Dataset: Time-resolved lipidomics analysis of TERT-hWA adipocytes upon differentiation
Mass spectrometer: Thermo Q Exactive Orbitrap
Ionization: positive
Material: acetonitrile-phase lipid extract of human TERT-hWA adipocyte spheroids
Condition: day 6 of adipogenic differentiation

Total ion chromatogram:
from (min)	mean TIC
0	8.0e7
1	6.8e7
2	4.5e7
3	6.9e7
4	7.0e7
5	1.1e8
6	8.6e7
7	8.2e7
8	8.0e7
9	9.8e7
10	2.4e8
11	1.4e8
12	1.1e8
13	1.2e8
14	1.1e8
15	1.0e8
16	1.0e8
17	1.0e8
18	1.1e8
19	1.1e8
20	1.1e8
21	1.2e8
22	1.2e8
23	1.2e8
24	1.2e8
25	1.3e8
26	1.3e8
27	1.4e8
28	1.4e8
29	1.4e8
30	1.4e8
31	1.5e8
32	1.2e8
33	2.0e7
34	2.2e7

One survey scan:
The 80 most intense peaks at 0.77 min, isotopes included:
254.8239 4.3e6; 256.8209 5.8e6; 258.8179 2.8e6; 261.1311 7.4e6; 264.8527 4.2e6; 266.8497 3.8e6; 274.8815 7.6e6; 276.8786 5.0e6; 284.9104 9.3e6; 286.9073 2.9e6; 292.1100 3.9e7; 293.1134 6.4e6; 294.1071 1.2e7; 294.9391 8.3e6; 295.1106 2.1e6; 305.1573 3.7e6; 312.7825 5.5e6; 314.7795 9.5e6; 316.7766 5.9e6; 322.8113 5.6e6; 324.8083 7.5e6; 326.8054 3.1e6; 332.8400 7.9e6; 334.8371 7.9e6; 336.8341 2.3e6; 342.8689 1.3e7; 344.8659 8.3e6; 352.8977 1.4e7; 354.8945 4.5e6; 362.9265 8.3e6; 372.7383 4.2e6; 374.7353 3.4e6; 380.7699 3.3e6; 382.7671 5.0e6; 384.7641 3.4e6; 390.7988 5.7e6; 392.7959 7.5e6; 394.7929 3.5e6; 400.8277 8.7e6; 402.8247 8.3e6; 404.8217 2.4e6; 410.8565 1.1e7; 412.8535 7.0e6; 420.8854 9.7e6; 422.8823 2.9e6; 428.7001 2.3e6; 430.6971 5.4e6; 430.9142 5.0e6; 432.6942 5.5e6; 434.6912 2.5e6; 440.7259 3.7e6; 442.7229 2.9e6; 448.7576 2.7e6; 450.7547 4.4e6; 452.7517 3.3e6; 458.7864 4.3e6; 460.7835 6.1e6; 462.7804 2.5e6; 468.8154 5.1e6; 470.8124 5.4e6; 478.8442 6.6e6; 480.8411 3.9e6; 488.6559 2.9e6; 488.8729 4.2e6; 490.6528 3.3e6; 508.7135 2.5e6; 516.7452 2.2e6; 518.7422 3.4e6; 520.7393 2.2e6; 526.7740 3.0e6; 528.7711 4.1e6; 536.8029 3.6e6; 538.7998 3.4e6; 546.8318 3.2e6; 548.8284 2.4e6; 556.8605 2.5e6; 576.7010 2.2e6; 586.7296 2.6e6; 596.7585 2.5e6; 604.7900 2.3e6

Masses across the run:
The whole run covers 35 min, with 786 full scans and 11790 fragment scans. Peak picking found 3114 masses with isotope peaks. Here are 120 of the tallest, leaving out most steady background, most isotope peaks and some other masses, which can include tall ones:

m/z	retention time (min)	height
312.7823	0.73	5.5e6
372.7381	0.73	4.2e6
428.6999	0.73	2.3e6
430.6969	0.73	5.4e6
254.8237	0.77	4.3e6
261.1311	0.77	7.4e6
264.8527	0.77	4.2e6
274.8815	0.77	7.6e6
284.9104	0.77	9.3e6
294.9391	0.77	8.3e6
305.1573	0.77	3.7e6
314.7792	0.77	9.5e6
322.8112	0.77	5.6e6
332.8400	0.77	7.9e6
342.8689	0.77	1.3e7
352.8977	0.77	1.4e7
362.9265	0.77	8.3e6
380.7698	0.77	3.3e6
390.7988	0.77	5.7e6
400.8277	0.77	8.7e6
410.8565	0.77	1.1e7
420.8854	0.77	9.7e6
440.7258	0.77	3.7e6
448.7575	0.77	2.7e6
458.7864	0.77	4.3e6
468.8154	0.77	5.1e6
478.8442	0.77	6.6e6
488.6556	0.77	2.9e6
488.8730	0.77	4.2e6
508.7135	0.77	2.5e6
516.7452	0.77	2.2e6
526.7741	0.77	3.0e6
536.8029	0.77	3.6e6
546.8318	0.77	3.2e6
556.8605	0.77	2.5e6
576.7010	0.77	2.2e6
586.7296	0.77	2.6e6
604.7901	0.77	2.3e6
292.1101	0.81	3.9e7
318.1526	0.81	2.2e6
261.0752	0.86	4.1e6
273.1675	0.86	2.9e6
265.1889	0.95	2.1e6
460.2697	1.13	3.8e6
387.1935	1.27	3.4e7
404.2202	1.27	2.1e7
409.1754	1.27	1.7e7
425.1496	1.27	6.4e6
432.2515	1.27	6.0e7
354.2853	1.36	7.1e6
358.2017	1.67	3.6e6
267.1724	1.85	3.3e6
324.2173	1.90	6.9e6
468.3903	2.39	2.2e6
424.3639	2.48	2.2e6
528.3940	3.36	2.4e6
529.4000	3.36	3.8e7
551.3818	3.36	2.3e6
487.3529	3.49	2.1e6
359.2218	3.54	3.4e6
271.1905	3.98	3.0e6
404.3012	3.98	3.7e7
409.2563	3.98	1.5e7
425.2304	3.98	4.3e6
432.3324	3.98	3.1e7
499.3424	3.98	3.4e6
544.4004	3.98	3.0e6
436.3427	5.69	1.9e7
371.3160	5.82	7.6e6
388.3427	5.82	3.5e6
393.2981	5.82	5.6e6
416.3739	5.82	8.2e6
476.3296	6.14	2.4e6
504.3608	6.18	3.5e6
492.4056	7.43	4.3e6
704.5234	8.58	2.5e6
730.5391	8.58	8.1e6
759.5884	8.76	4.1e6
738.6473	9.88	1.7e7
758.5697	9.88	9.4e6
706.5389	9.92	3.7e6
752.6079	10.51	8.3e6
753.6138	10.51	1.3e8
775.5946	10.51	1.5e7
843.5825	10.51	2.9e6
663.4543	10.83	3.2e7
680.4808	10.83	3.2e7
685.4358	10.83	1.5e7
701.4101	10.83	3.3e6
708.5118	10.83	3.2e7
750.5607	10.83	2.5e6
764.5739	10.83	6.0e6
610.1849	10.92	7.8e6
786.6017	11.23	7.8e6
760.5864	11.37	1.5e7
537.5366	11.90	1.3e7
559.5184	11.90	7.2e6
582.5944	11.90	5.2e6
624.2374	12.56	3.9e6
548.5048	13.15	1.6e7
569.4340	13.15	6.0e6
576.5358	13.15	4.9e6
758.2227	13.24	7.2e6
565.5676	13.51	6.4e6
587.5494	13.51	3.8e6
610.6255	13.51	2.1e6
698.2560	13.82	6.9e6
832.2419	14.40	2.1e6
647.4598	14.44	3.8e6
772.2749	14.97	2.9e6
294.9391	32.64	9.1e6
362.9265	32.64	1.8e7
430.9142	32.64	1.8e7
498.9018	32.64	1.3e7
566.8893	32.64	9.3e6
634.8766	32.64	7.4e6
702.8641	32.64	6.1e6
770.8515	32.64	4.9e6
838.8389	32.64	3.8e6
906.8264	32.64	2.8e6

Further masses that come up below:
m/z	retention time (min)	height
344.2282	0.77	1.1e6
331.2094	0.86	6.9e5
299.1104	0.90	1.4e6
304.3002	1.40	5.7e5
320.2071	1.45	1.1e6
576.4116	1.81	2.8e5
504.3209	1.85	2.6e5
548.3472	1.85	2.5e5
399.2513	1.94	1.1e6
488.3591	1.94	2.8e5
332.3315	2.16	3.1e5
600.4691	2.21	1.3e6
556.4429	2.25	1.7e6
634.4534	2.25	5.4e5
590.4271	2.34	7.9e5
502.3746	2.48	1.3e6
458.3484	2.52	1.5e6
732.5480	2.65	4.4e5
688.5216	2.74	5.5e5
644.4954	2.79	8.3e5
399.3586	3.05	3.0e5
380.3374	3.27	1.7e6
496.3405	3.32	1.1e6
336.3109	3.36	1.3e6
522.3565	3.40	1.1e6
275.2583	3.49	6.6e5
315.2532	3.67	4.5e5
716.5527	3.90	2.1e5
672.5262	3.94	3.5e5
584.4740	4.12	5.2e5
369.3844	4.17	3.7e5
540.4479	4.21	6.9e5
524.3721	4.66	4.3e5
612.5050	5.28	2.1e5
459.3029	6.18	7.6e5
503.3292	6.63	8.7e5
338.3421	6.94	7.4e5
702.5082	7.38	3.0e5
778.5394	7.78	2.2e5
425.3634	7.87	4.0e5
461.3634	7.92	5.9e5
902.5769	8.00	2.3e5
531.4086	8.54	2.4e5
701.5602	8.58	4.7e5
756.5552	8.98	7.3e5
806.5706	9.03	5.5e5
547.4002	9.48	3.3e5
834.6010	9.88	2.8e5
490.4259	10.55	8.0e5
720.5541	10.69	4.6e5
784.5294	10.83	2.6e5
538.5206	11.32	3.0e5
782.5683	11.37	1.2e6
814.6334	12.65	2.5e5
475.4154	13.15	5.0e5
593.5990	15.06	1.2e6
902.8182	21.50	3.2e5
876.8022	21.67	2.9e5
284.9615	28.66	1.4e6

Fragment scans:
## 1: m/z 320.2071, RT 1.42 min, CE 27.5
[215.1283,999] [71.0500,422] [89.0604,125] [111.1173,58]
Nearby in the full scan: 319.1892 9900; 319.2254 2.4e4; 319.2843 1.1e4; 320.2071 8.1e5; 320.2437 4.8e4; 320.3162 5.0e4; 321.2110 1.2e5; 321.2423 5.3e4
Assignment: Likely Tributyrin (C4:0), CCCC(=O)OCC(COC(=O)CCC)OC(=O)CCC (C15H26O6, [M+NH4]+).
Possible structures for C15H26O6 [M+NH4]+ (probability): Tributyrin (C4:0), CCCC(=O)OCC(COC(=O)CCC)OC(=O)CCC: 80% | 2,3-bis(2-methylpropanoyloxy)propyl 2-methylpropanoate, CC(C)C(=O)OCC(COC(=O)C(C)C)OC(=O)C(C)C: 4% | not listed: 16%
Annotated peaks: 71.0500 C4H7O+ (piece *C(=O)CCC) | 89.0604 C4H9O2+ (piece *OC(=O)CCC) | 111.1173 C8H15+ | 215.1283 C11H19O4+

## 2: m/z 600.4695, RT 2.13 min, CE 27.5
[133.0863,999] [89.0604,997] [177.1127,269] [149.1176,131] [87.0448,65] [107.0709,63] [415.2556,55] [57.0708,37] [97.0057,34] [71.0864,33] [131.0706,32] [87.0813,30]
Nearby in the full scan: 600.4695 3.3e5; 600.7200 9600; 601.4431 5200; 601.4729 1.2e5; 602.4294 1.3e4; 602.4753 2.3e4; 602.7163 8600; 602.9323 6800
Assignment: Likely Polidocanol, CCCCCCCCCCCCOCCOCCOCCOCCOCCOCCOCCOCCOCCO or a close isomer (C30H62O10, [M+NH4]+). Class: Organooxygen compounds.
Annotated peaks: 87.0448 C4H7O2+ | 89.0604 C4H9O2+ | 107.0709 C4H11O3+ | 133.0863 C6H13O3+ | 149.1176 C7H17O3+ | 177.1127 C8H17O4+ | 415.2556 C18H39O10+

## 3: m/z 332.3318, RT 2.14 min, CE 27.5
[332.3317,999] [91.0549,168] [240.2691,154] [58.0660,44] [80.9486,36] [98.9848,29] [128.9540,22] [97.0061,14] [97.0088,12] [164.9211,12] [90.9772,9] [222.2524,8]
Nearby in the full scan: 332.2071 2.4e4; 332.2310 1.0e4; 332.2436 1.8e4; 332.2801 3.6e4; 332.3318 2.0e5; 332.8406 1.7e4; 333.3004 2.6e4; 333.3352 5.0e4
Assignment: Tentatively Benzyl-dimethyl-tetradecylammonium, CCCCCCCCCCCCCC[N+](C)(C)Cc1ccccc1 or a related isomer (C23H42N, [M]+). Class: Benzene and substituted derivatives. This scan alone may not settle the call.
Possible structures for C23H42N [M]+ (probability): Benzyl-dimethyl-tetradecylammonium, CCCCCCCCCCCCCC[N+](C)(C)Cc1ccccc1: 35% | not listed: 65%
Annotated peaks: 58.0660 C3H8N+ | 91.0549 C7H7+ | 240.2691 C16H34N+ (C7H8 lost) | 332.3317 precursor

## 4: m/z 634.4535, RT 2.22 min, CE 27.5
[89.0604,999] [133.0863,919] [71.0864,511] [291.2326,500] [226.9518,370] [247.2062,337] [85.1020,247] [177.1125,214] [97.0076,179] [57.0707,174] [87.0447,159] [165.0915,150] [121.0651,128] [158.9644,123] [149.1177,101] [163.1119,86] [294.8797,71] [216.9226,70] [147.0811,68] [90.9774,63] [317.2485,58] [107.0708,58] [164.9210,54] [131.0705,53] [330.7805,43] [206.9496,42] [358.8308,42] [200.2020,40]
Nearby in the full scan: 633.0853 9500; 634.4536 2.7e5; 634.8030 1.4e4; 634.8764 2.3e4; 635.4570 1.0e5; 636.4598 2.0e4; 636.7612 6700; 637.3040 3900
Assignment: [M+NH4]+ of C33H60O10; best candidate, uncertain: Nonoxynol-9, CCCCCCCCCc1ccc(OCCOCCOCCOCCOCCOCCOCCOCCOCCO)cc1.
Possible structures for C33H60O10 [M+NH4]+ (probability): Nonoxynol-9, CCCCCCCCCc1ccc(OCCOCCOCCOCCOCCOCCOCCOCCOCCO)cc1: 52% | CCCCCCC(C)(C)c1ccc(OCCOCCOCCOCCOCCOCCOCCOCCOCCO)cc1: 8% | CCC(C)CC(C)(CC)c1ccc(OCCOCCOCCOCCOCCOCCOCCOCCOCCO)cc1: 6% | CCC(C)CCC(CC)c1ccc(OCCOCCOCCOCCOCCOCCOCCOCCOCCO)cc1: 6% | not listed: 28%
Annotated peaks: 57.0707 C4H9+ | 71.0864 C5H11+ | 85.1020 C6H13+ | 87.0447 C4H7O2+ | 89.0604 C4H9O2+ | 107.0708 C4H11O3+ | 121.0651 C8H9O+ | 131.0705 C6H11O3+ | 133.0863 C6H13O3+ | 147.0811 C10H11O+ | 149.1177 C7H17O3+ | 163.1119 C11H15O+ | 165.0915 C10H13O2+ | 177.1125 C8H17O4+ | 200.2020 C12H26NO+ | 247.2062 C17H27O+ | 291.2326 C19H31O2+ | 317.2485 C21H33O2+

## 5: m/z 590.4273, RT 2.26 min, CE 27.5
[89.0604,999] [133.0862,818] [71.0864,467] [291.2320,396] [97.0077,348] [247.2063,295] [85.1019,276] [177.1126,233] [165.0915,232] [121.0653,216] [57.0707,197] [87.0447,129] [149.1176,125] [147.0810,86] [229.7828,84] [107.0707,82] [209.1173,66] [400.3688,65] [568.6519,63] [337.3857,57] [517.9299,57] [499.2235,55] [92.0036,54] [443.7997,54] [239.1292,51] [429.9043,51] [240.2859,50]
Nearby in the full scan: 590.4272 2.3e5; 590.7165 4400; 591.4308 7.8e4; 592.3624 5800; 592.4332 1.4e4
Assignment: Tentatively CCCCCCCCCc1ccc(OCCOCCOCCOCCOCCOCCOCCOCCO)cc1 or a related isomer (C31H56O9, [M+NH4]+). Class: Phenol ethers.
Possible structures for C31H56O9 [M+NH4]+ (probability): CCCCCCCCCc1ccc(OCCOCCOCCOCCOCCOCCOCCOCCO)cc1: 42% | CCCCCCC(C)(C)c1ccc(OCCOCCOCCOCCOCCOCCOCCOCCO)cc1: 7% | CCC(C)CCC(CC)c1ccc(OCCOCCOCCOCCOCCOCCOCCOCCO)cc1: 3% | not listed: 48%
Annotated peaks: 57.0707 C4H9+ | 71.0864 C5H11+ | 85.1019 C6H13+ | 87.0447 C4H7O2+ | 107.0707 C4H11O3+ | 121.0653 C8H9O+ | 147.0810 C10H11O+ | 149.1176 C7H17O3+ | 165.0915 C10H13O2+ | 209.1173 C12H17O3+ | 239.1292 C13H19O4+ | 247.2063 C17H27O+ | 291.2320 C19H31O2+

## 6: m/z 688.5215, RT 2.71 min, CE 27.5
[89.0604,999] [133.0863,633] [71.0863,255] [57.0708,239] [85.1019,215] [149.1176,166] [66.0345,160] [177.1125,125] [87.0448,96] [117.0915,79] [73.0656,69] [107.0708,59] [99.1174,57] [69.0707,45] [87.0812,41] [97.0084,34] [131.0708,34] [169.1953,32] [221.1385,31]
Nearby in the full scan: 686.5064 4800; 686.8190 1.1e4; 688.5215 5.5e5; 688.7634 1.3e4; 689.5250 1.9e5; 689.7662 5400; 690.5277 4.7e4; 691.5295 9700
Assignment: Tentatively CCCCCCCCCCCCOCCOCCOCCOCCOCCOCCOCCOCCOCCOCCOCCO or a related isomer (C34H70O12, [M+NH4]+). Class: Organooxygen compounds.
Annotated peaks: 57.0708 C4H9+ | 69.0707 C5H9+ | 71.0863 C5H11+ | 73.0656 C4H9O+ | 85.1019 C6H13+ | 87.0448 C4H7O2+ | 87.0812 C5H11O+ | 89.0604 C4H9O2+ | 99.1174 C7H15+ | 107.0708 C4H11O3+ | 117.0915 C6H13O2+ | 133.0863 C6H13O3+ | 149.1176 C7H17O3+ | 177.1125 C8H17O4+

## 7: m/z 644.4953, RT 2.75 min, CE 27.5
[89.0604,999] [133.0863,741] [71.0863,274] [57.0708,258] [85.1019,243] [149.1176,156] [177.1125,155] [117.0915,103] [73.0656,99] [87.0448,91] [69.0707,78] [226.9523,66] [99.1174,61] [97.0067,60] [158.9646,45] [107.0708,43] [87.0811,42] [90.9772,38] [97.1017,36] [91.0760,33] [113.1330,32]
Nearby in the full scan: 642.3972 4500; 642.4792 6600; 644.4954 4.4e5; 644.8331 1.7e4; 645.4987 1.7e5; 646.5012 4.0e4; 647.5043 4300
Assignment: Tentatively CCCCCCCCCCCCOCCOCCOCCOCCOCCOCCOCCOCCOCCOCCO or a related isomer (C32H66O11, [M+NH4]+). Class: Organooxygen compounds.
Annotated peaks: 57.0708 C4H9+ | 69.0707 C5H9+ | 71.0863 C5H11+ | 73.0656 C4H9O+ | 85.1019 C6H13+ | 87.0448 C4H7O2+ | 87.0811 C5H11O+ | 89.0604 C4H9O2+ | 99.1174 C7H15+ | 107.0708 C4H11O3+ | 117.0915 C6H13O2+ | 133.0863 C6H13O3+ | 149.1176 C7H17O3+ | 177.1125 C8H17O4+

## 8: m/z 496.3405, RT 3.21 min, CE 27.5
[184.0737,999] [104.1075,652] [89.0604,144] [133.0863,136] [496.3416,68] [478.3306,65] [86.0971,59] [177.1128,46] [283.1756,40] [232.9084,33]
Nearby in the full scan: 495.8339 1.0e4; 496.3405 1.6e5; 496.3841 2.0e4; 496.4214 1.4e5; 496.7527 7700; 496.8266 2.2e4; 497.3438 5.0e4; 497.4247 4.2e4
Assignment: LPC 16:0, C24H51NO7P, [M]+ (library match). The spectrum gives chain length, not branching or attachment site. Belongs to lysophosphatidylcholine.
Annotated peaks: 86.0971 C5H12N+ | 104.1075 C5H14NO+ | 184.0737 C5H15NO4P+ | 478.3306 C24H49NO6P+ (H2O lost) | 496.3416 precursor

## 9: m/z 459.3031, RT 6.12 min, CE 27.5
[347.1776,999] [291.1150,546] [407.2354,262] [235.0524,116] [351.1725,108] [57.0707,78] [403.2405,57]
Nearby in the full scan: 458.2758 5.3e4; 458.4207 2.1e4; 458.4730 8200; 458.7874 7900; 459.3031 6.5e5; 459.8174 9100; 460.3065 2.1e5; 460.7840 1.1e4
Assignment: [M+H]+ of C28H43O3P; best candidate, uncertain: bis(2,4-ditert-butylphenyl) hydrogen phosphite, CC(C)(C)c1ccc(OP(O)Oc2ccc(C(C)(C)C)cc2C(C)(C)C)c(C(C)(C)C)c1. Class: Benzene and substituted derivatives.
Possible structures for C28H43O3P [M+H]+ (probability): bis(2,4-ditert-butylphenyl) hydrogen phosphite, CC(C)(C)c1ccc(OP(O)Oc2ccc(C(C)(C)C)cc2C(C)(C)C)c(C(C)(C)C)c1: 60% | not listed: 40%
Annotated peaks: 57.0707 C4H9+ | 235.0524 C12H12O3P+ | 291.1150 C16H20O3P+ | 347.1776 C20H28O3P+ | 403.2405 C24H36O3P+ (C4H8 lost)

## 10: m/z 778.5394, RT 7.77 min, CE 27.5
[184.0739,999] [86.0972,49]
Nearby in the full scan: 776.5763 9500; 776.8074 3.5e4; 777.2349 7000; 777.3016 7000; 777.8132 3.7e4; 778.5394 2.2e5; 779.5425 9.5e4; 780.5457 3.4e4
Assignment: phosphatidylcholine; PC 36:6; C44H76NO8P; [M+H]+.
Annotated peaks: 86.0972 C5H12N+ | 184.0739 C5H15NO4P+

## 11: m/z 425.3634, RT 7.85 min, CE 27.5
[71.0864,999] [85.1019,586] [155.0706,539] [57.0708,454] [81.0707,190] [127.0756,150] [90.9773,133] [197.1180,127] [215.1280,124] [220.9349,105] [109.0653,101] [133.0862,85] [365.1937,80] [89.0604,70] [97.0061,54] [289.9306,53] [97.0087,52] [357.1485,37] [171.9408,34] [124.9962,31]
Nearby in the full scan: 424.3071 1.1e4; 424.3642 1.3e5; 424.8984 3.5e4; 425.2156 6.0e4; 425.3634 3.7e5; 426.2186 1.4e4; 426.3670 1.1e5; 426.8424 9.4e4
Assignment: Likely DINCH, CC(C)CCCCCCOC(=O)C1CCCCC1C(=O)OCCCCCCC(C)C (C26H48O4, [M+H]+). Class: Fatty Acyls.
Possible structures for C26H48O4 [M+H]+ (probability): DINCH, CC(C)CCCCCCOC(=O)C1CCCCC1C(=O)OCCCCCCC(C)C: 81% | not listed: 19%
Annotated peaks: 57.0708 C4H9+ (piece *CC(C)C) | 71.0864 C5H11+ (piece *CCC(C)C) | 81.0707 C6H9+ | 85.1019 C6H13+ (piece *CCCC(C)C) | 109.0653 C7H9O+ | 127.0756 C7H11O2+ | 155.0706 C8H11O3+ | 197.1180 C11H17O3+ | 215.1280 C11H19O4+

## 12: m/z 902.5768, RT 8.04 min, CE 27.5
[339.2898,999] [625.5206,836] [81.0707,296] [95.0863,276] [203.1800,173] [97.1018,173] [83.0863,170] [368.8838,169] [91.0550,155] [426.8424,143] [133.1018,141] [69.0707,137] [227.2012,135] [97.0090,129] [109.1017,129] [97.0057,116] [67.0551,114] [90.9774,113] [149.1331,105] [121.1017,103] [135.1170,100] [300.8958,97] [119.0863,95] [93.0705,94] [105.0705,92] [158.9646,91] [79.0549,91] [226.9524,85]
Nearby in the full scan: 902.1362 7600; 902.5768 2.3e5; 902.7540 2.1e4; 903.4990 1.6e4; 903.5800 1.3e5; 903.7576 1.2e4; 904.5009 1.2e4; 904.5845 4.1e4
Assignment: Lipid: PI 38:5 (C47H81O13P, [M+NH4]+). Sum composition; the individual chains are not resolved.
Annotated peaks: 67.0551 C5H7+ | 69.0707 C5H9+ | 79.0549 C6H7+ | 81.0707 C6H9+ | 83.0863 C6H11+ | 91.0550 C7H7+ | 93.0705 C7H9+ | 95.0863 C7H11+ | 97.0057 CH6O3P+ | 97.1018 C7H13+ | 105.0705 C8H9+ | 109.1017 C8H13+ | 119.0863 C9H11+ | 121.1017 C9H13+ | 133.1018 C10H13+ | 135.1170 C10H15+ | 149.1331 C11H17+ | 203.1800 C15H23+ | 227.2012 C14H27O2+ | 339.2898 C21H39O3+ | 625.5206 C41H69O4+

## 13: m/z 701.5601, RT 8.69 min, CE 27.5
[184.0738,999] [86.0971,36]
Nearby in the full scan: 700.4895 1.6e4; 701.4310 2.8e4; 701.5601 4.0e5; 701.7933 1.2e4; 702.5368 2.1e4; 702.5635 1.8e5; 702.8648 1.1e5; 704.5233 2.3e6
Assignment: [M+H]+ of SM 34:2;O2, C39H77N2O6P.
Annotated peaks: 184.0738 C5H15NO4P+

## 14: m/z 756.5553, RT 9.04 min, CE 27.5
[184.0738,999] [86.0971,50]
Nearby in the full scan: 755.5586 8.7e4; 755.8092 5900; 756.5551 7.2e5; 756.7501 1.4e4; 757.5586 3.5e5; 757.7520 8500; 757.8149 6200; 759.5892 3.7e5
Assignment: Lipid: PC 34:3 (C42H78NO8P, [M+H]+).
Annotated peaks: 86.0971 C5H12N+ | 184.0738 C5H15NO4P+

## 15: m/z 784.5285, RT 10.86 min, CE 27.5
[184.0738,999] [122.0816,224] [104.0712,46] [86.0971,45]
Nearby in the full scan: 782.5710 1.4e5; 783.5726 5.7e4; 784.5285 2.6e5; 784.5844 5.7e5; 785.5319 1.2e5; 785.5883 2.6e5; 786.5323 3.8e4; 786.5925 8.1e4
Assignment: A weak lead: PC 33:1, C41H80NO8P, [M+K]+. This ion alone may not settle the call. The spectrum may be mixed.
Annotated peaks: 86.0971 C5H12N+ | 104.0712 C4H10NO2+ | 122.0816 C4H12NO3+

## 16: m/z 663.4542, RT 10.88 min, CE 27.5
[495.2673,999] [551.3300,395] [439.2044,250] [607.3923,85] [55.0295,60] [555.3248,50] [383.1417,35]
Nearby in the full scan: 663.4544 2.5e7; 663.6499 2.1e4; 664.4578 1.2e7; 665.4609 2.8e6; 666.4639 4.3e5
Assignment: Putatively Tris(2,4-di-tert-butylphenyl)phosphate (C42H63O4P, [M+H]+): CC(C)(C)c1ccc(OP(=O)(Oc2ccc(C(C)(C)C)cc2C(C)(C)C)Oc2ccc(C(C)(C)C)cc2C(C)(C)C)c(C(C)(C)C)c1. Belongs to Organic phosphoric acids and derivatives.
Annotated peaks: 383.1417 C22H24O4P+ | 439.2044 C26H32O4P+ | 495.2673 C30H40O4P+ | 551.3300 C34H48O4P+ | 607.3923 C38H56O4P+ (C4H8 lost)

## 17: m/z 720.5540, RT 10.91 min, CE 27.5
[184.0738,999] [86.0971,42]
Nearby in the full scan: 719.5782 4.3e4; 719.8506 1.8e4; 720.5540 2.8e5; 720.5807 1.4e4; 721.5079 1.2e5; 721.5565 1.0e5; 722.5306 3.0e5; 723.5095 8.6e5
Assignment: PC 31:0, C39H78NO8P, [M+H]+; phosphatidylcholine by its class-specific fragments.
Annotated peaks: 86.0971 C5H12N+ | 184.0738 C5H15NO4P+

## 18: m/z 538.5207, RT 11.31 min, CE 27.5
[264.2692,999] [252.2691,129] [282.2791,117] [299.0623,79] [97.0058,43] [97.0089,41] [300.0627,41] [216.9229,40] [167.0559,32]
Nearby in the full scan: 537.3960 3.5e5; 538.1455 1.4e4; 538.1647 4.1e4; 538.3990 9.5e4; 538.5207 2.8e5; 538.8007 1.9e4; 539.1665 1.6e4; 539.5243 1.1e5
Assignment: Lipid: Cer 18:1;O2/16:0 (C34H67NO3, [M+H]+). Double-bond positions are not determined.
Annotated peaks: 252.2691 C17H34N+ | 264.2692 C18H34N+ | 282.2791 C18H36NO+

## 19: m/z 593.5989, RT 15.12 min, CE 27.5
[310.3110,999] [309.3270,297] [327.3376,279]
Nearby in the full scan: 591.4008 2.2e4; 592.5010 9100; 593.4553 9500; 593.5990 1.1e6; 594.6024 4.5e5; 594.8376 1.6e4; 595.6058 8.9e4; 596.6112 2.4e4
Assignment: Likely CCCCCCCCCCCCCCCCCC(=O)NCCNC(=O)CCCCCCCCCCCCCCCCC or a close isomer (C38H76N2O2, [M+H]+). Class: Fatty Acyls.
Annotated peaks: 309.3270 C20H41N2+ | 310.3110 C20H40NO+ | 327.3376 C20H43N2O+

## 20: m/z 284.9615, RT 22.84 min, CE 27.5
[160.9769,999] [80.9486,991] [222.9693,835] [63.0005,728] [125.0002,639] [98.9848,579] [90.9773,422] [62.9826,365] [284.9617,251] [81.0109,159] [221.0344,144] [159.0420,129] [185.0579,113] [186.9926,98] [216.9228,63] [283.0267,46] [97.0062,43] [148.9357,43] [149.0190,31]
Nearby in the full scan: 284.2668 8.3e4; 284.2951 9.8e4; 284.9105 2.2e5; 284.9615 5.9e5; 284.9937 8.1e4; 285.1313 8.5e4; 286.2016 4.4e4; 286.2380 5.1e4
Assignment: Tris(2-chloroethyl) phosphate, O=P(OCCCl)(OCCCl)OCCCl; C6H12Cl3O4P, [M+H]+. No standard was run. Class: Organic phosphoric acids and derivatives.
Possible structures for C6H12Cl3O4P [M+H]+ (probability): Tris(2-chloroethyl) phosphate, O=P(OCCCl)(OCCCl)OCCCl: 99% | not listed: 1%

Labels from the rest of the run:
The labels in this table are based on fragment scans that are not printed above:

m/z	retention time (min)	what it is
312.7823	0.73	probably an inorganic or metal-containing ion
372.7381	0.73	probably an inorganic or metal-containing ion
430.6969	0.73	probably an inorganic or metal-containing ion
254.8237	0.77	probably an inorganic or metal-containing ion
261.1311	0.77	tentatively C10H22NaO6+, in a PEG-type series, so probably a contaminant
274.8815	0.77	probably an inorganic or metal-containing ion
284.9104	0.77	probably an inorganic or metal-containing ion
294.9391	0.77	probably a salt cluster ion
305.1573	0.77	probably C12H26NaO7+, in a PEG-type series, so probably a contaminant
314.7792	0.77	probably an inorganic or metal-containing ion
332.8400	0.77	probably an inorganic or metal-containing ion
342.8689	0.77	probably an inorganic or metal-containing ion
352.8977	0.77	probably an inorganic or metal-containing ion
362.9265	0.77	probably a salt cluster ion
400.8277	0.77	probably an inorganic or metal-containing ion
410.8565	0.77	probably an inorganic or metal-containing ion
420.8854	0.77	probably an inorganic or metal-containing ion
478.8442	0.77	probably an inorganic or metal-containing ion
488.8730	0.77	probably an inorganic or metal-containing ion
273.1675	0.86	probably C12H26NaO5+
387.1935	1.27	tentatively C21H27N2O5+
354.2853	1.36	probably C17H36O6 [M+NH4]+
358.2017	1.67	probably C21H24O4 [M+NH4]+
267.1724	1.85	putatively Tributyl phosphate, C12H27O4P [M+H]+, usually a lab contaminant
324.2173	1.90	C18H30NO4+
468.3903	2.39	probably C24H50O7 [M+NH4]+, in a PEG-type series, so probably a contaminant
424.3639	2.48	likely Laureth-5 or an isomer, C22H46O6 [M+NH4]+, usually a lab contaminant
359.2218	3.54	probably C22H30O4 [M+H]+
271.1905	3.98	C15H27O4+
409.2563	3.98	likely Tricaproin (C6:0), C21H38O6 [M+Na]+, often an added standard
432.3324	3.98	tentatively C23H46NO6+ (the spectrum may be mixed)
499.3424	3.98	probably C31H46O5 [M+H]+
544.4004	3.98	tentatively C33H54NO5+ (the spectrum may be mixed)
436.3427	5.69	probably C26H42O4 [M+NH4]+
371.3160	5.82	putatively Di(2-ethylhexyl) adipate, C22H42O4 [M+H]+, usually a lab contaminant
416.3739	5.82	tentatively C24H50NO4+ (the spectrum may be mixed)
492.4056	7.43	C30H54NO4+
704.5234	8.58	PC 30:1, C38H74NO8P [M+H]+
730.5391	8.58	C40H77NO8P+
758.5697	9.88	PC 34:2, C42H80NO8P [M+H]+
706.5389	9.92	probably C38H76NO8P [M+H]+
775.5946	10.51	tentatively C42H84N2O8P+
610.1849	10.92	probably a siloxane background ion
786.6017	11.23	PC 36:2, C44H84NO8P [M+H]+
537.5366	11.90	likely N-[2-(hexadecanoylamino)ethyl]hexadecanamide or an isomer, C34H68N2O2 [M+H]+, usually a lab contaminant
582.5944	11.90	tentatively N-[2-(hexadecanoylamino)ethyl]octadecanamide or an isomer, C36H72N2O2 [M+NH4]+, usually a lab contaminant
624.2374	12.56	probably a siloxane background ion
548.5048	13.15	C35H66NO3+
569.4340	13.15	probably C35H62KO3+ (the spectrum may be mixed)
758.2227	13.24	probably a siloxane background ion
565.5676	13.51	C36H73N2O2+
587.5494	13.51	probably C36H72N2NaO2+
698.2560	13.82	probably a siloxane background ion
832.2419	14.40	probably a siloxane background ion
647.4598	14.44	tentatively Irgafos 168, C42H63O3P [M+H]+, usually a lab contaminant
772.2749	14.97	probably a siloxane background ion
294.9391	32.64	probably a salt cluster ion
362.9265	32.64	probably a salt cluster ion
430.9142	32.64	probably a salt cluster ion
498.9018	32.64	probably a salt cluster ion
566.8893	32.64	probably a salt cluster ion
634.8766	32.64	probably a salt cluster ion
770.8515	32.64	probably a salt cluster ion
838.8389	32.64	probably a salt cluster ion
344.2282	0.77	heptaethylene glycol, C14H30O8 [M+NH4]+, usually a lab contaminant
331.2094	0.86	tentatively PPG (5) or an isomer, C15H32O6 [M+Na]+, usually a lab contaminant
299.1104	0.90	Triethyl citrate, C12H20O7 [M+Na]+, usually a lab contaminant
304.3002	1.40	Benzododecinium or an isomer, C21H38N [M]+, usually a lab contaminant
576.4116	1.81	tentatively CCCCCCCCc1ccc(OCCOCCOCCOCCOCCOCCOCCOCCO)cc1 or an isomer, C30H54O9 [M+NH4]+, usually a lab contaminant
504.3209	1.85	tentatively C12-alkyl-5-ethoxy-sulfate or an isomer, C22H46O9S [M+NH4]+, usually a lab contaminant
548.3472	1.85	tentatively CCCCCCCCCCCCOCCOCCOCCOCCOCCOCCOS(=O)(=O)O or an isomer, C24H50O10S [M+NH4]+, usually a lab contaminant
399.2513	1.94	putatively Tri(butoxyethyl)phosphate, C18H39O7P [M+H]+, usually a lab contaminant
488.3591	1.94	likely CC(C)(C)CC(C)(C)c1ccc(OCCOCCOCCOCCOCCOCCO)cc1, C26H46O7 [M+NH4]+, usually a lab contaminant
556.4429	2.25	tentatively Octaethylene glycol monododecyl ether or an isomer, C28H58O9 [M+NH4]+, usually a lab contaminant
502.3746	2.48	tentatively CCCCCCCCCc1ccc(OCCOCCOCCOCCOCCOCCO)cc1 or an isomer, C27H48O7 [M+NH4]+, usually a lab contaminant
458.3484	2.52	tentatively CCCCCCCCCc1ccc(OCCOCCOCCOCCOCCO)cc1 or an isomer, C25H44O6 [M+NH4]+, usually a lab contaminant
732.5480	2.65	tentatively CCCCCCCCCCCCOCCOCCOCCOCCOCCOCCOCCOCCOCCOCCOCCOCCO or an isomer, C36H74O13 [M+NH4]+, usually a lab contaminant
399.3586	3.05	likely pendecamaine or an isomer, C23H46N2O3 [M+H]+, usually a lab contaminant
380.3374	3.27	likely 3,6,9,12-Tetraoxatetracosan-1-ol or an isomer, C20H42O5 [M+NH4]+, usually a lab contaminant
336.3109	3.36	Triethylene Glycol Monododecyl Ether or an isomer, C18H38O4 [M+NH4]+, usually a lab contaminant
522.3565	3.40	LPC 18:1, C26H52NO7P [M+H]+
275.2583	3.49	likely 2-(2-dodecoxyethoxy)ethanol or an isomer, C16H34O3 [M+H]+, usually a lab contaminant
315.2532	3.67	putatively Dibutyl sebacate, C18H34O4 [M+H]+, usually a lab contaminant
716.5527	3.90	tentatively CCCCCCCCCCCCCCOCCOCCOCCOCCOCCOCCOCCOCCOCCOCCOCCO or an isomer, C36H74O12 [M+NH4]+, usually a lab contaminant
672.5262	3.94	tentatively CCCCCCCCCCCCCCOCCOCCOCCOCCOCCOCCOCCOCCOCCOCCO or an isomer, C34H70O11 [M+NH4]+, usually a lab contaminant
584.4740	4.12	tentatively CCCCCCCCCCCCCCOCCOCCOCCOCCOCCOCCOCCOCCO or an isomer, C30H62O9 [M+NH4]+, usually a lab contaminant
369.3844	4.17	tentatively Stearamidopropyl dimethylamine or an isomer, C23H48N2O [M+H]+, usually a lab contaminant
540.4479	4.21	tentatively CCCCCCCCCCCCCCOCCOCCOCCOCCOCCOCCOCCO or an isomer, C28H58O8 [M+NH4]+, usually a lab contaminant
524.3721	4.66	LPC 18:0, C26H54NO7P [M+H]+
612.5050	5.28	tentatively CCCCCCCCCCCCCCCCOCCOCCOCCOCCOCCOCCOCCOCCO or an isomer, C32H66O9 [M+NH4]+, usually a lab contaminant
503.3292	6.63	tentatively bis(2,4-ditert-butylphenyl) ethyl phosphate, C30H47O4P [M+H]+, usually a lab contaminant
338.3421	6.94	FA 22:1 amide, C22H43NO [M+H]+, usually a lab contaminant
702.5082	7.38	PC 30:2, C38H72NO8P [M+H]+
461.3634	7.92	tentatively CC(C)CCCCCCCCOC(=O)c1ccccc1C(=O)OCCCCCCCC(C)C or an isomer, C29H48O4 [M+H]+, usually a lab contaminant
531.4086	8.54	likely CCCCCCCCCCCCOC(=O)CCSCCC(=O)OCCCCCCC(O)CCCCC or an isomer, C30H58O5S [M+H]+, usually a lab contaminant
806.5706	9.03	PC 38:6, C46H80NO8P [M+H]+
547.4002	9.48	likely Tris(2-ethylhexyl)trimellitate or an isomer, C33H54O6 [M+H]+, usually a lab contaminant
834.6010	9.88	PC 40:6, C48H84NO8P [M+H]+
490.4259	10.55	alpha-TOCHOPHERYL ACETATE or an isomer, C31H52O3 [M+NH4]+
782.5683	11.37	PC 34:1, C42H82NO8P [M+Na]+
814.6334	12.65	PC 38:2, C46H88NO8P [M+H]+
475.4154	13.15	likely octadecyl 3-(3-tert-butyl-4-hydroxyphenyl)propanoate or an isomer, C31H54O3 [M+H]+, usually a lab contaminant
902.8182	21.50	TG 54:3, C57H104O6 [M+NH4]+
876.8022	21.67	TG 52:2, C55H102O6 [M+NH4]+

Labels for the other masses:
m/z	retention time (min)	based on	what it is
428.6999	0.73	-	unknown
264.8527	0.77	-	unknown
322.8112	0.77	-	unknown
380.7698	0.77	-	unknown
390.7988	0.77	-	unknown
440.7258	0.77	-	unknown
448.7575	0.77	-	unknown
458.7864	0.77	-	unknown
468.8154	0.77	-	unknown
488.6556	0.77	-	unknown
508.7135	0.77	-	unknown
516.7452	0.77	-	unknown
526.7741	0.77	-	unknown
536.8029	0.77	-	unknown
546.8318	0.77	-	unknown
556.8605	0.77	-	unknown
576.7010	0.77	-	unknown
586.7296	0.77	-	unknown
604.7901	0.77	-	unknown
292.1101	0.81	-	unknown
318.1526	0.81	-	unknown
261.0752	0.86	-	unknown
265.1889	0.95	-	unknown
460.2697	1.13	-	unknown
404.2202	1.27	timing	probably [M+NH4]+ of the molecule that gives 387.1935 (tentatively C21H26N2O5)
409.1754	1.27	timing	probably [M+Na]+ of the molecule that gives 387.1935 (tentatively C21H26N2O5)
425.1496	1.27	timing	probably [M+K]+ of the molecule that gives 387.1935 (tentatively C21H26N2O5)
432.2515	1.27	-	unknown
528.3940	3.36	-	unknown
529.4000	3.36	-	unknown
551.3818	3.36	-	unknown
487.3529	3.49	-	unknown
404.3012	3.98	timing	probably [M+NH4]+ of the molecule that gives 409.2563 (likely Tricaproin (C6:0)), often an added standard
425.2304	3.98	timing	probably [M+K]+ of the molecule that gives 409.2563 (likely Tricaproin (C6:0)), often an added standard
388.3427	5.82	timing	probably [M+NH4]+ of the molecule that gives 371.3160 (putatively Di(2-ethylhexyl) adipate), usually a lab contaminant
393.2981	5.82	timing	probably [M+Na]+ of the molecule that gives 371.3160 (putatively Di(2-ethylhexyl) adipate), usually a lab contaminant
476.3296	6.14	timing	probably [M+NH4]+ of the molecule that gives 459.3029 (C28H43O3P), usually a lab contaminant
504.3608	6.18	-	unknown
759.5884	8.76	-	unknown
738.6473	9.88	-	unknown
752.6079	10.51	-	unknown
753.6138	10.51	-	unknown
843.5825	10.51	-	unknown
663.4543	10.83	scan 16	putatively Tris(2,4-di-tert-butylphenyl)phosphate, C42H63O4P [M+H]+, usually a lab contaminant
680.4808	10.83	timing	probably [M+NH4]+ of the molecule that gives 663.4543 (putatively Tris(2,4-di-tert-butylphenyl)phosphate), usually a lab contaminant
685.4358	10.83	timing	probably [M+Na]+ of the molecule that gives 663.4543 (putatively Tris(2,4-di-tert-butylphenyl)phosphate), usually a lab contaminant
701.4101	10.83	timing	probably [M+K]+ of the molecule that gives 663.4543 (putatively Tris(2,4-di-tert-butylphenyl)phosphate), usually a lab contaminant
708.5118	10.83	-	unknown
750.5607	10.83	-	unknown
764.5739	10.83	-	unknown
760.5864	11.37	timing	probably [M+H]+ of the molecule that gives 782.5683 (PC 34:1)
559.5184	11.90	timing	probably [M+Na]+ of the molecule that gives 537.5366 (likely N-[2-(hexadecanoylamino)ethyl]hexadecanamide or an isomer), usually a lab contaminant
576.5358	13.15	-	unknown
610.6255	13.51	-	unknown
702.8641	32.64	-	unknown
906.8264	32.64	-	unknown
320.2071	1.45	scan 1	likely Tributyrin (C4:0), C15H26O6 [M+NH4]+
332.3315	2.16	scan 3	tentatively Benzyl-dimethyl-tetradecylammonium or an isomer, C23H42N [M]+, usually a lab contaminant
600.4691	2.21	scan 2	likely Polidocanol or an isomer, C30H62O10 [M+NH4]+, usually a lab contaminant
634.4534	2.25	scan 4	tentatively Nonoxynol-9, C33H60O10 [M+NH4]+, usually a lab contaminant
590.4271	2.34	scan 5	tentatively CCCCCCCCCc1ccc(OCCOCCOCCOCCOCCOCCOCCOCCO)cc1 or an isomer, C31H56O9 [M+NH4]+, usually a lab contaminant
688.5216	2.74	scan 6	tentatively CCCCCCCCCCCCOCCOCCOCCOCCOCCOCCOCCOCCOCCOCCOCCO or an isomer, C34H70O12 [M+NH4]+, usually a lab contaminant
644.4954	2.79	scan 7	tentatively CCCCCCCCCCCCOCCOCCOCCOCCOCCOCCOCCOCCOCCOCCO or an isomer, C32H66O11 [M+NH4]+, usually a lab contaminant
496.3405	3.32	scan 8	putatively LPC 16:0, C24H51NO7P [M]+
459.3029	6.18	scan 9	tentatively bis(2,4-ditert-butylphenyl) hydrogen phosphite, C28H43O3P [M+H]+, usually a lab contaminant
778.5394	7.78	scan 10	PC 36:6, C44H76NO8P [M+H]+
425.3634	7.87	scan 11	likely DINCH, C26H48O4 [M+H]+, usually a lab contaminant
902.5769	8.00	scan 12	PI 38:5, C47H81O13P [M+NH4]+
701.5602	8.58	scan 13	SM 34:2;O2, C39H77N2O6P [M+H]+
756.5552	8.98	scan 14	PC 34:3, C42H78NO8P [M+H]+
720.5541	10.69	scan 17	PC 31:0, C39H78NO8P [M+H]+
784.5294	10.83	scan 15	tentatively PC 33:1, C41H80NO8P [M+K]+ (the spectrum may be mixed)
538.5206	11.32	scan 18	Cer 18:1;O2/16:0, C34H67NO3 [M+H]+
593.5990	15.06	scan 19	likely CCCCCCCCCCCCCCCCCC(=O)NCCNC(=O)CCCCCCCCCCCCCCCCC or an isomer, C38H76N2O2 [M+H]+, usually a lab contaminant
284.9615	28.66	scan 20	Tris(2-chloroethyl) phosphate, C6H12Cl3O4P [M+H]+, usually a lab contaminant

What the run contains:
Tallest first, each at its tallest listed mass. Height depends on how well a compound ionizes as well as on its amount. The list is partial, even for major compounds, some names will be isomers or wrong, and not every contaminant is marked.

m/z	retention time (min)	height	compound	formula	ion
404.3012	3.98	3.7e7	likely Tricaproin (C6:0), often an added standard	C21H38O6	probably [M+NH4]+
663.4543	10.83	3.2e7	putatively Tris(2,4-di-tert-butylphenyl)phosphate, usually a lab contaminant	C42H63O4P	[M+H]+
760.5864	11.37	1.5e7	PC 34:1	C42H82NO8P	probably [M+H]+
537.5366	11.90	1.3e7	likely N-[2-(hexadecanoylamino)ethyl]hexadecanamide or an isomer, usually a lab contaminant	C34H68N2O2	[M+H]+
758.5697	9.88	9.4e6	PC 34:2	C42H80NO8P	[M+H]+
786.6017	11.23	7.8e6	PC 36:2	C44H84NO8P	[M+H]+
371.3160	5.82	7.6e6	putatively Di(2-ethylhexyl) adipate, usually a lab contaminant	C22H42O4	[M+H]+
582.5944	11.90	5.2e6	tentatively N-[2-(hexadecanoylamino)ethyl]octadecanamide or an isomer, usually a lab contaminant	C36H72N2O2	[M+NH4]+
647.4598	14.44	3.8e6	tentatively Irgafos 168, usually a lab contaminant	C42H63O3P	[M+H]+
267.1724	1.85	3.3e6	putatively Tributyl phosphate, usually a lab contaminant	C12H27O4P	[M+H]+
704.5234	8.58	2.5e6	PC 30:1	C38H74NO8P	[M+H]+
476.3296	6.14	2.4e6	tentatively bis(2,4-ditert-butylphenyl) hydrogen phosphite, usually a lab contaminant	C28H43O3P	probably [M+NH4]+
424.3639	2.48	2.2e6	likely Laureth-5 or an isomer, usually a lab contaminant	C22H46O6	[M+NH4]+
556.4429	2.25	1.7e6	tentatively Octaethylene glycol monododecyl ether or an isomer, usually a lab contaminant	C28H58O9	[M+NH4]+
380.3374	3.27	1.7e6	likely 3,6,9,12-Tetraoxatetracosan-1-ol or an isomer, usually a lab contaminant	C20H42O5	[M+NH4]+
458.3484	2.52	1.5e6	tentatively CCCCCCCCCc1ccc(OCCOCCOCCOCCOCCO)cc1 or an isomer, usually a lab contaminant	C25H44O6	[M+NH4]+
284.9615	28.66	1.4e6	Tris(2-chloroethyl) phosphate, usually a lab contaminant	C6H12Cl3O4P	[M+H]+
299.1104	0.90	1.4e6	Triethyl citrate, usually a lab contaminant	C12H20O7	[M+Na]+
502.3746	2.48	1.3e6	tentatively CCCCCCCCCc1ccc(OCCOCCOCCOCCOCCOCCO)cc1 or an isomer, usually a lab contaminant	C27H48O7	[M+NH4]+
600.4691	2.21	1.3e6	likely Polidocanol or an isomer, usually a lab contaminant	C30H62O10	[M+NH4]+
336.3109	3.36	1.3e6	Triethylene Glycol Monododecyl Ether or an isomer, usually a lab contaminant	C18H38O4	[M+NH4]+
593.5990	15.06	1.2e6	likely CCCCCCCCCCCCCCCCCC(=O)NCCNC(=O)CCCCCCCCCCCCCCCCC or an isomer, usually a lab contaminant	C38H76N2O2	[M+H]+
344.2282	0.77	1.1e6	heptaethylene glycol, usually a lab contaminant	C14H30O8	[M+NH4]+
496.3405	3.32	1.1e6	putatively LPC 16:0	C24H51NO7P	[M]+
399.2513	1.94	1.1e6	putatively Tri(butoxyethyl)phosphate, usually a lab contaminant	C18H39O7P	[M+H]+
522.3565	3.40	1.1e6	LPC 18:1	C26H52NO7P	[M+H]+
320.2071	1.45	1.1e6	likely Tributyrin (C4:0)	C15H26O6	[M+NH4]+
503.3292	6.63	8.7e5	tentatively bis(2,4-ditert-butylphenyl) ethyl phosphate, usually a lab contaminant	C30H47O4P	[M+H]+
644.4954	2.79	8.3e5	tentatively CCCCCCCCCCCCOCCOCCOCCOCCOCCOCCOCCOCCOCCOCCO or an isomer, usually a lab contaminant	C32H66O11	[M+NH4]+
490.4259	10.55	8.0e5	alpha-TOCHOPHERYL ACETATE or an isomer	C31H52O3	[M+NH4]+
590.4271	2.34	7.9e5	tentatively CCCCCCCCCc1ccc(OCCOCCOCCOCCOCCOCCOCCOCCO)cc1 or an isomer, usually a lab contaminant	C31H56O9	[M+NH4]+
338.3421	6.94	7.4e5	FA 22:1 amide, usually a lab contaminant	C22H43NO	[M+H]+
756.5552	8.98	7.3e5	PC 34:3	C42H78NO8P	[M+H]+
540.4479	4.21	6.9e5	tentatively CCCCCCCCCCCCCCOCCOCCOCCOCCOCCOCCOCCO or an isomer, usually a lab contaminant	C28H58O8	[M+NH4]+
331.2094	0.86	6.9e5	tentatively PPG (5) or an isomer, usually a lab contaminant	C15H32O6	[M+Na]+
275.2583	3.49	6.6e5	likely 2-(2-dodecoxyethoxy)ethanol or an isomer, usually a lab contaminant	C16H34O3	[M+H]+
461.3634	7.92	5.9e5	tentatively CC(C)CCCCCCCCOC(=O)c1ccccc1C(=O)OCCCCCCCC(C)C or an isomer, usually a lab contaminant	C29H48O4	[M+H]+
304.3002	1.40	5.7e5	Benzododecinium or an isomer, usually a lab contaminant	C21H38N	[M]+
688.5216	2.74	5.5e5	tentatively CCCCCCCCCCCCOCCOCCOCCOCCOCCOCCOCCOCCOCCOCCOCCO or an isomer, usually a lab contaminant	C34H70O12	[M+NH4]+
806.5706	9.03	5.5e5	PC 38:6	C46H80NO8P	[M+H]+
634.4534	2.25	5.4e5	tentatively Nonoxynol-9, usually a lab contaminant	C33H60O10	[M+NH4]+
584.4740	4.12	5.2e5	tentatively CCCCCCCCCCCCCCOCCOCCOCCOCCOCCOCCOCCOCCO or an isomer, usually a lab contaminant	C30H62O9	[M+NH4]+
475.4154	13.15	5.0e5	likely octadecyl 3-(3-tert-butyl-4-hydroxyphenyl)propanoate or an isomer, usually a lab contaminant	C31H54O3	[M+H]+
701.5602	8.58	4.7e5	SM 34:2;O2	C39H77N2O6P	[M+H]+
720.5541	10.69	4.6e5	PC 31:0	C39H78NO8P	[M+H]+
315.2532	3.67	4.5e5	putatively Dibutyl sebacate, usually a lab contaminant	C18H34O4	[M+H]+
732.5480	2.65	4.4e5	tentatively CCCCCCCCCCCCOCCOCCOCCOCCOCCOCCOCCOCCOCCOCCOCCOCCO or an isomer, usually a lab contaminant	C36H74O13	[M+NH4]+
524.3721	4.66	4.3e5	LPC 18:0	C26H54NO7P	[M+H]+
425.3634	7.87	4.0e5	likely DINCH, usually a lab contaminant	C26H48O4	[M+H]+
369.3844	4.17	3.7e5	tentatively Stearamidopropyl dimethylamine or an isomer, usually a lab contaminant	C23H48N2O	[M+H]+
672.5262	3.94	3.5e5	tentatively CCCCCCCCCCCCCCOCCOCCOCCOCCOCCOCCOCCOCCOCCOCCO or an isomer, usually a lab contaminant	C34H70O11	[M+NH4]+
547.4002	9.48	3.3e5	likely Tris(2-ethylhexyl)trimellitate or an isomer, usually a lab contaminant	C33H54O6	[M+H]+
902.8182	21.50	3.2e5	TG 54:3	C57H104O6	[M+NH4]+
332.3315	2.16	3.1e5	tentatively Benzyl-dimethyl-tetradecylammonium or an isomer, usually a lab contaminant	C23H42N	[M]+
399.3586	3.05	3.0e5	likely pendecamaine or an isomer, usually a lab contaminant	C23H46N2O3	[M+H]+
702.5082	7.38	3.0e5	PC 30:2	C38H72NO8P	[M+H]+
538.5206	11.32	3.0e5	Cer 18:1;O2/16:0	C34H67NO3	[M+H]+
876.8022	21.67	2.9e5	TG 52:2	C55H102O6	[M+NH4]+
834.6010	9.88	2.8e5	PC 40:6	C48H84NO8P	[M+H]+
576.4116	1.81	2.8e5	tentatively CCCCCCCCc1ccc(OCCOCCOCCOCCOCCOCCOCCOCCO)cc1 or an isomer, usually a lab contaminant	C30H54O9	[M+NH4]+
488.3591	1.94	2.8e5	likely CC(C)(C)CC(C)(C)c1ccc(OCCOCCOCCOCCOCCOCCO)cc1, usually a lab contaminant	C26H46O7	[M+NH4]+
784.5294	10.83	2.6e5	tentatively PC 33:1 (the spectrum may be mixed)	C41H80NO8P	[M+K]+
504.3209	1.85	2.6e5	tentatively C12-alkyl-5-ethoxy-sulfate or an isomer, usually a lab contaminant	C22H46O9S	[M+NH4]+
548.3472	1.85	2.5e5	tentatively CCCCCCCCCCCCOCCOCCOCCOCCOCCOCCOS(=O)(=O)O or an isomer, usually a lab contaminant	C24H50O10S	[M+NH4]+
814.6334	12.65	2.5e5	PC 38:2	C46H88NO8P	[M+H]+
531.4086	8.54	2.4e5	likely CCCCCCCCCCCCOC(=O)CCSCCC(=O)OCCCCCCC(O)CCCCC or an isomer, usually a lab contaminant	C30H58O5S	[M+H]+
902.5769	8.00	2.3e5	PI 38:5	C47H81O13P	[M+NH4]+
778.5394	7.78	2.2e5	PC 36:6	C44H76NO8P	[M+H]+
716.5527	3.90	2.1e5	tentatively CCCCCCCCCCCCCCOCCOCCOCCOCCOCCOCCOCCOCCOCCOCCOCCO or an isomer, usually a lab contaminant	C36H74O12	[M+NH4]+
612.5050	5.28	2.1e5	tentatively CCCCCCCCCCCCCCCCOCCOCCOCCOCCOCCOCCOCCOCCO or an isomer, usually a lab contaminant	C32H66O9	[M+NH4]+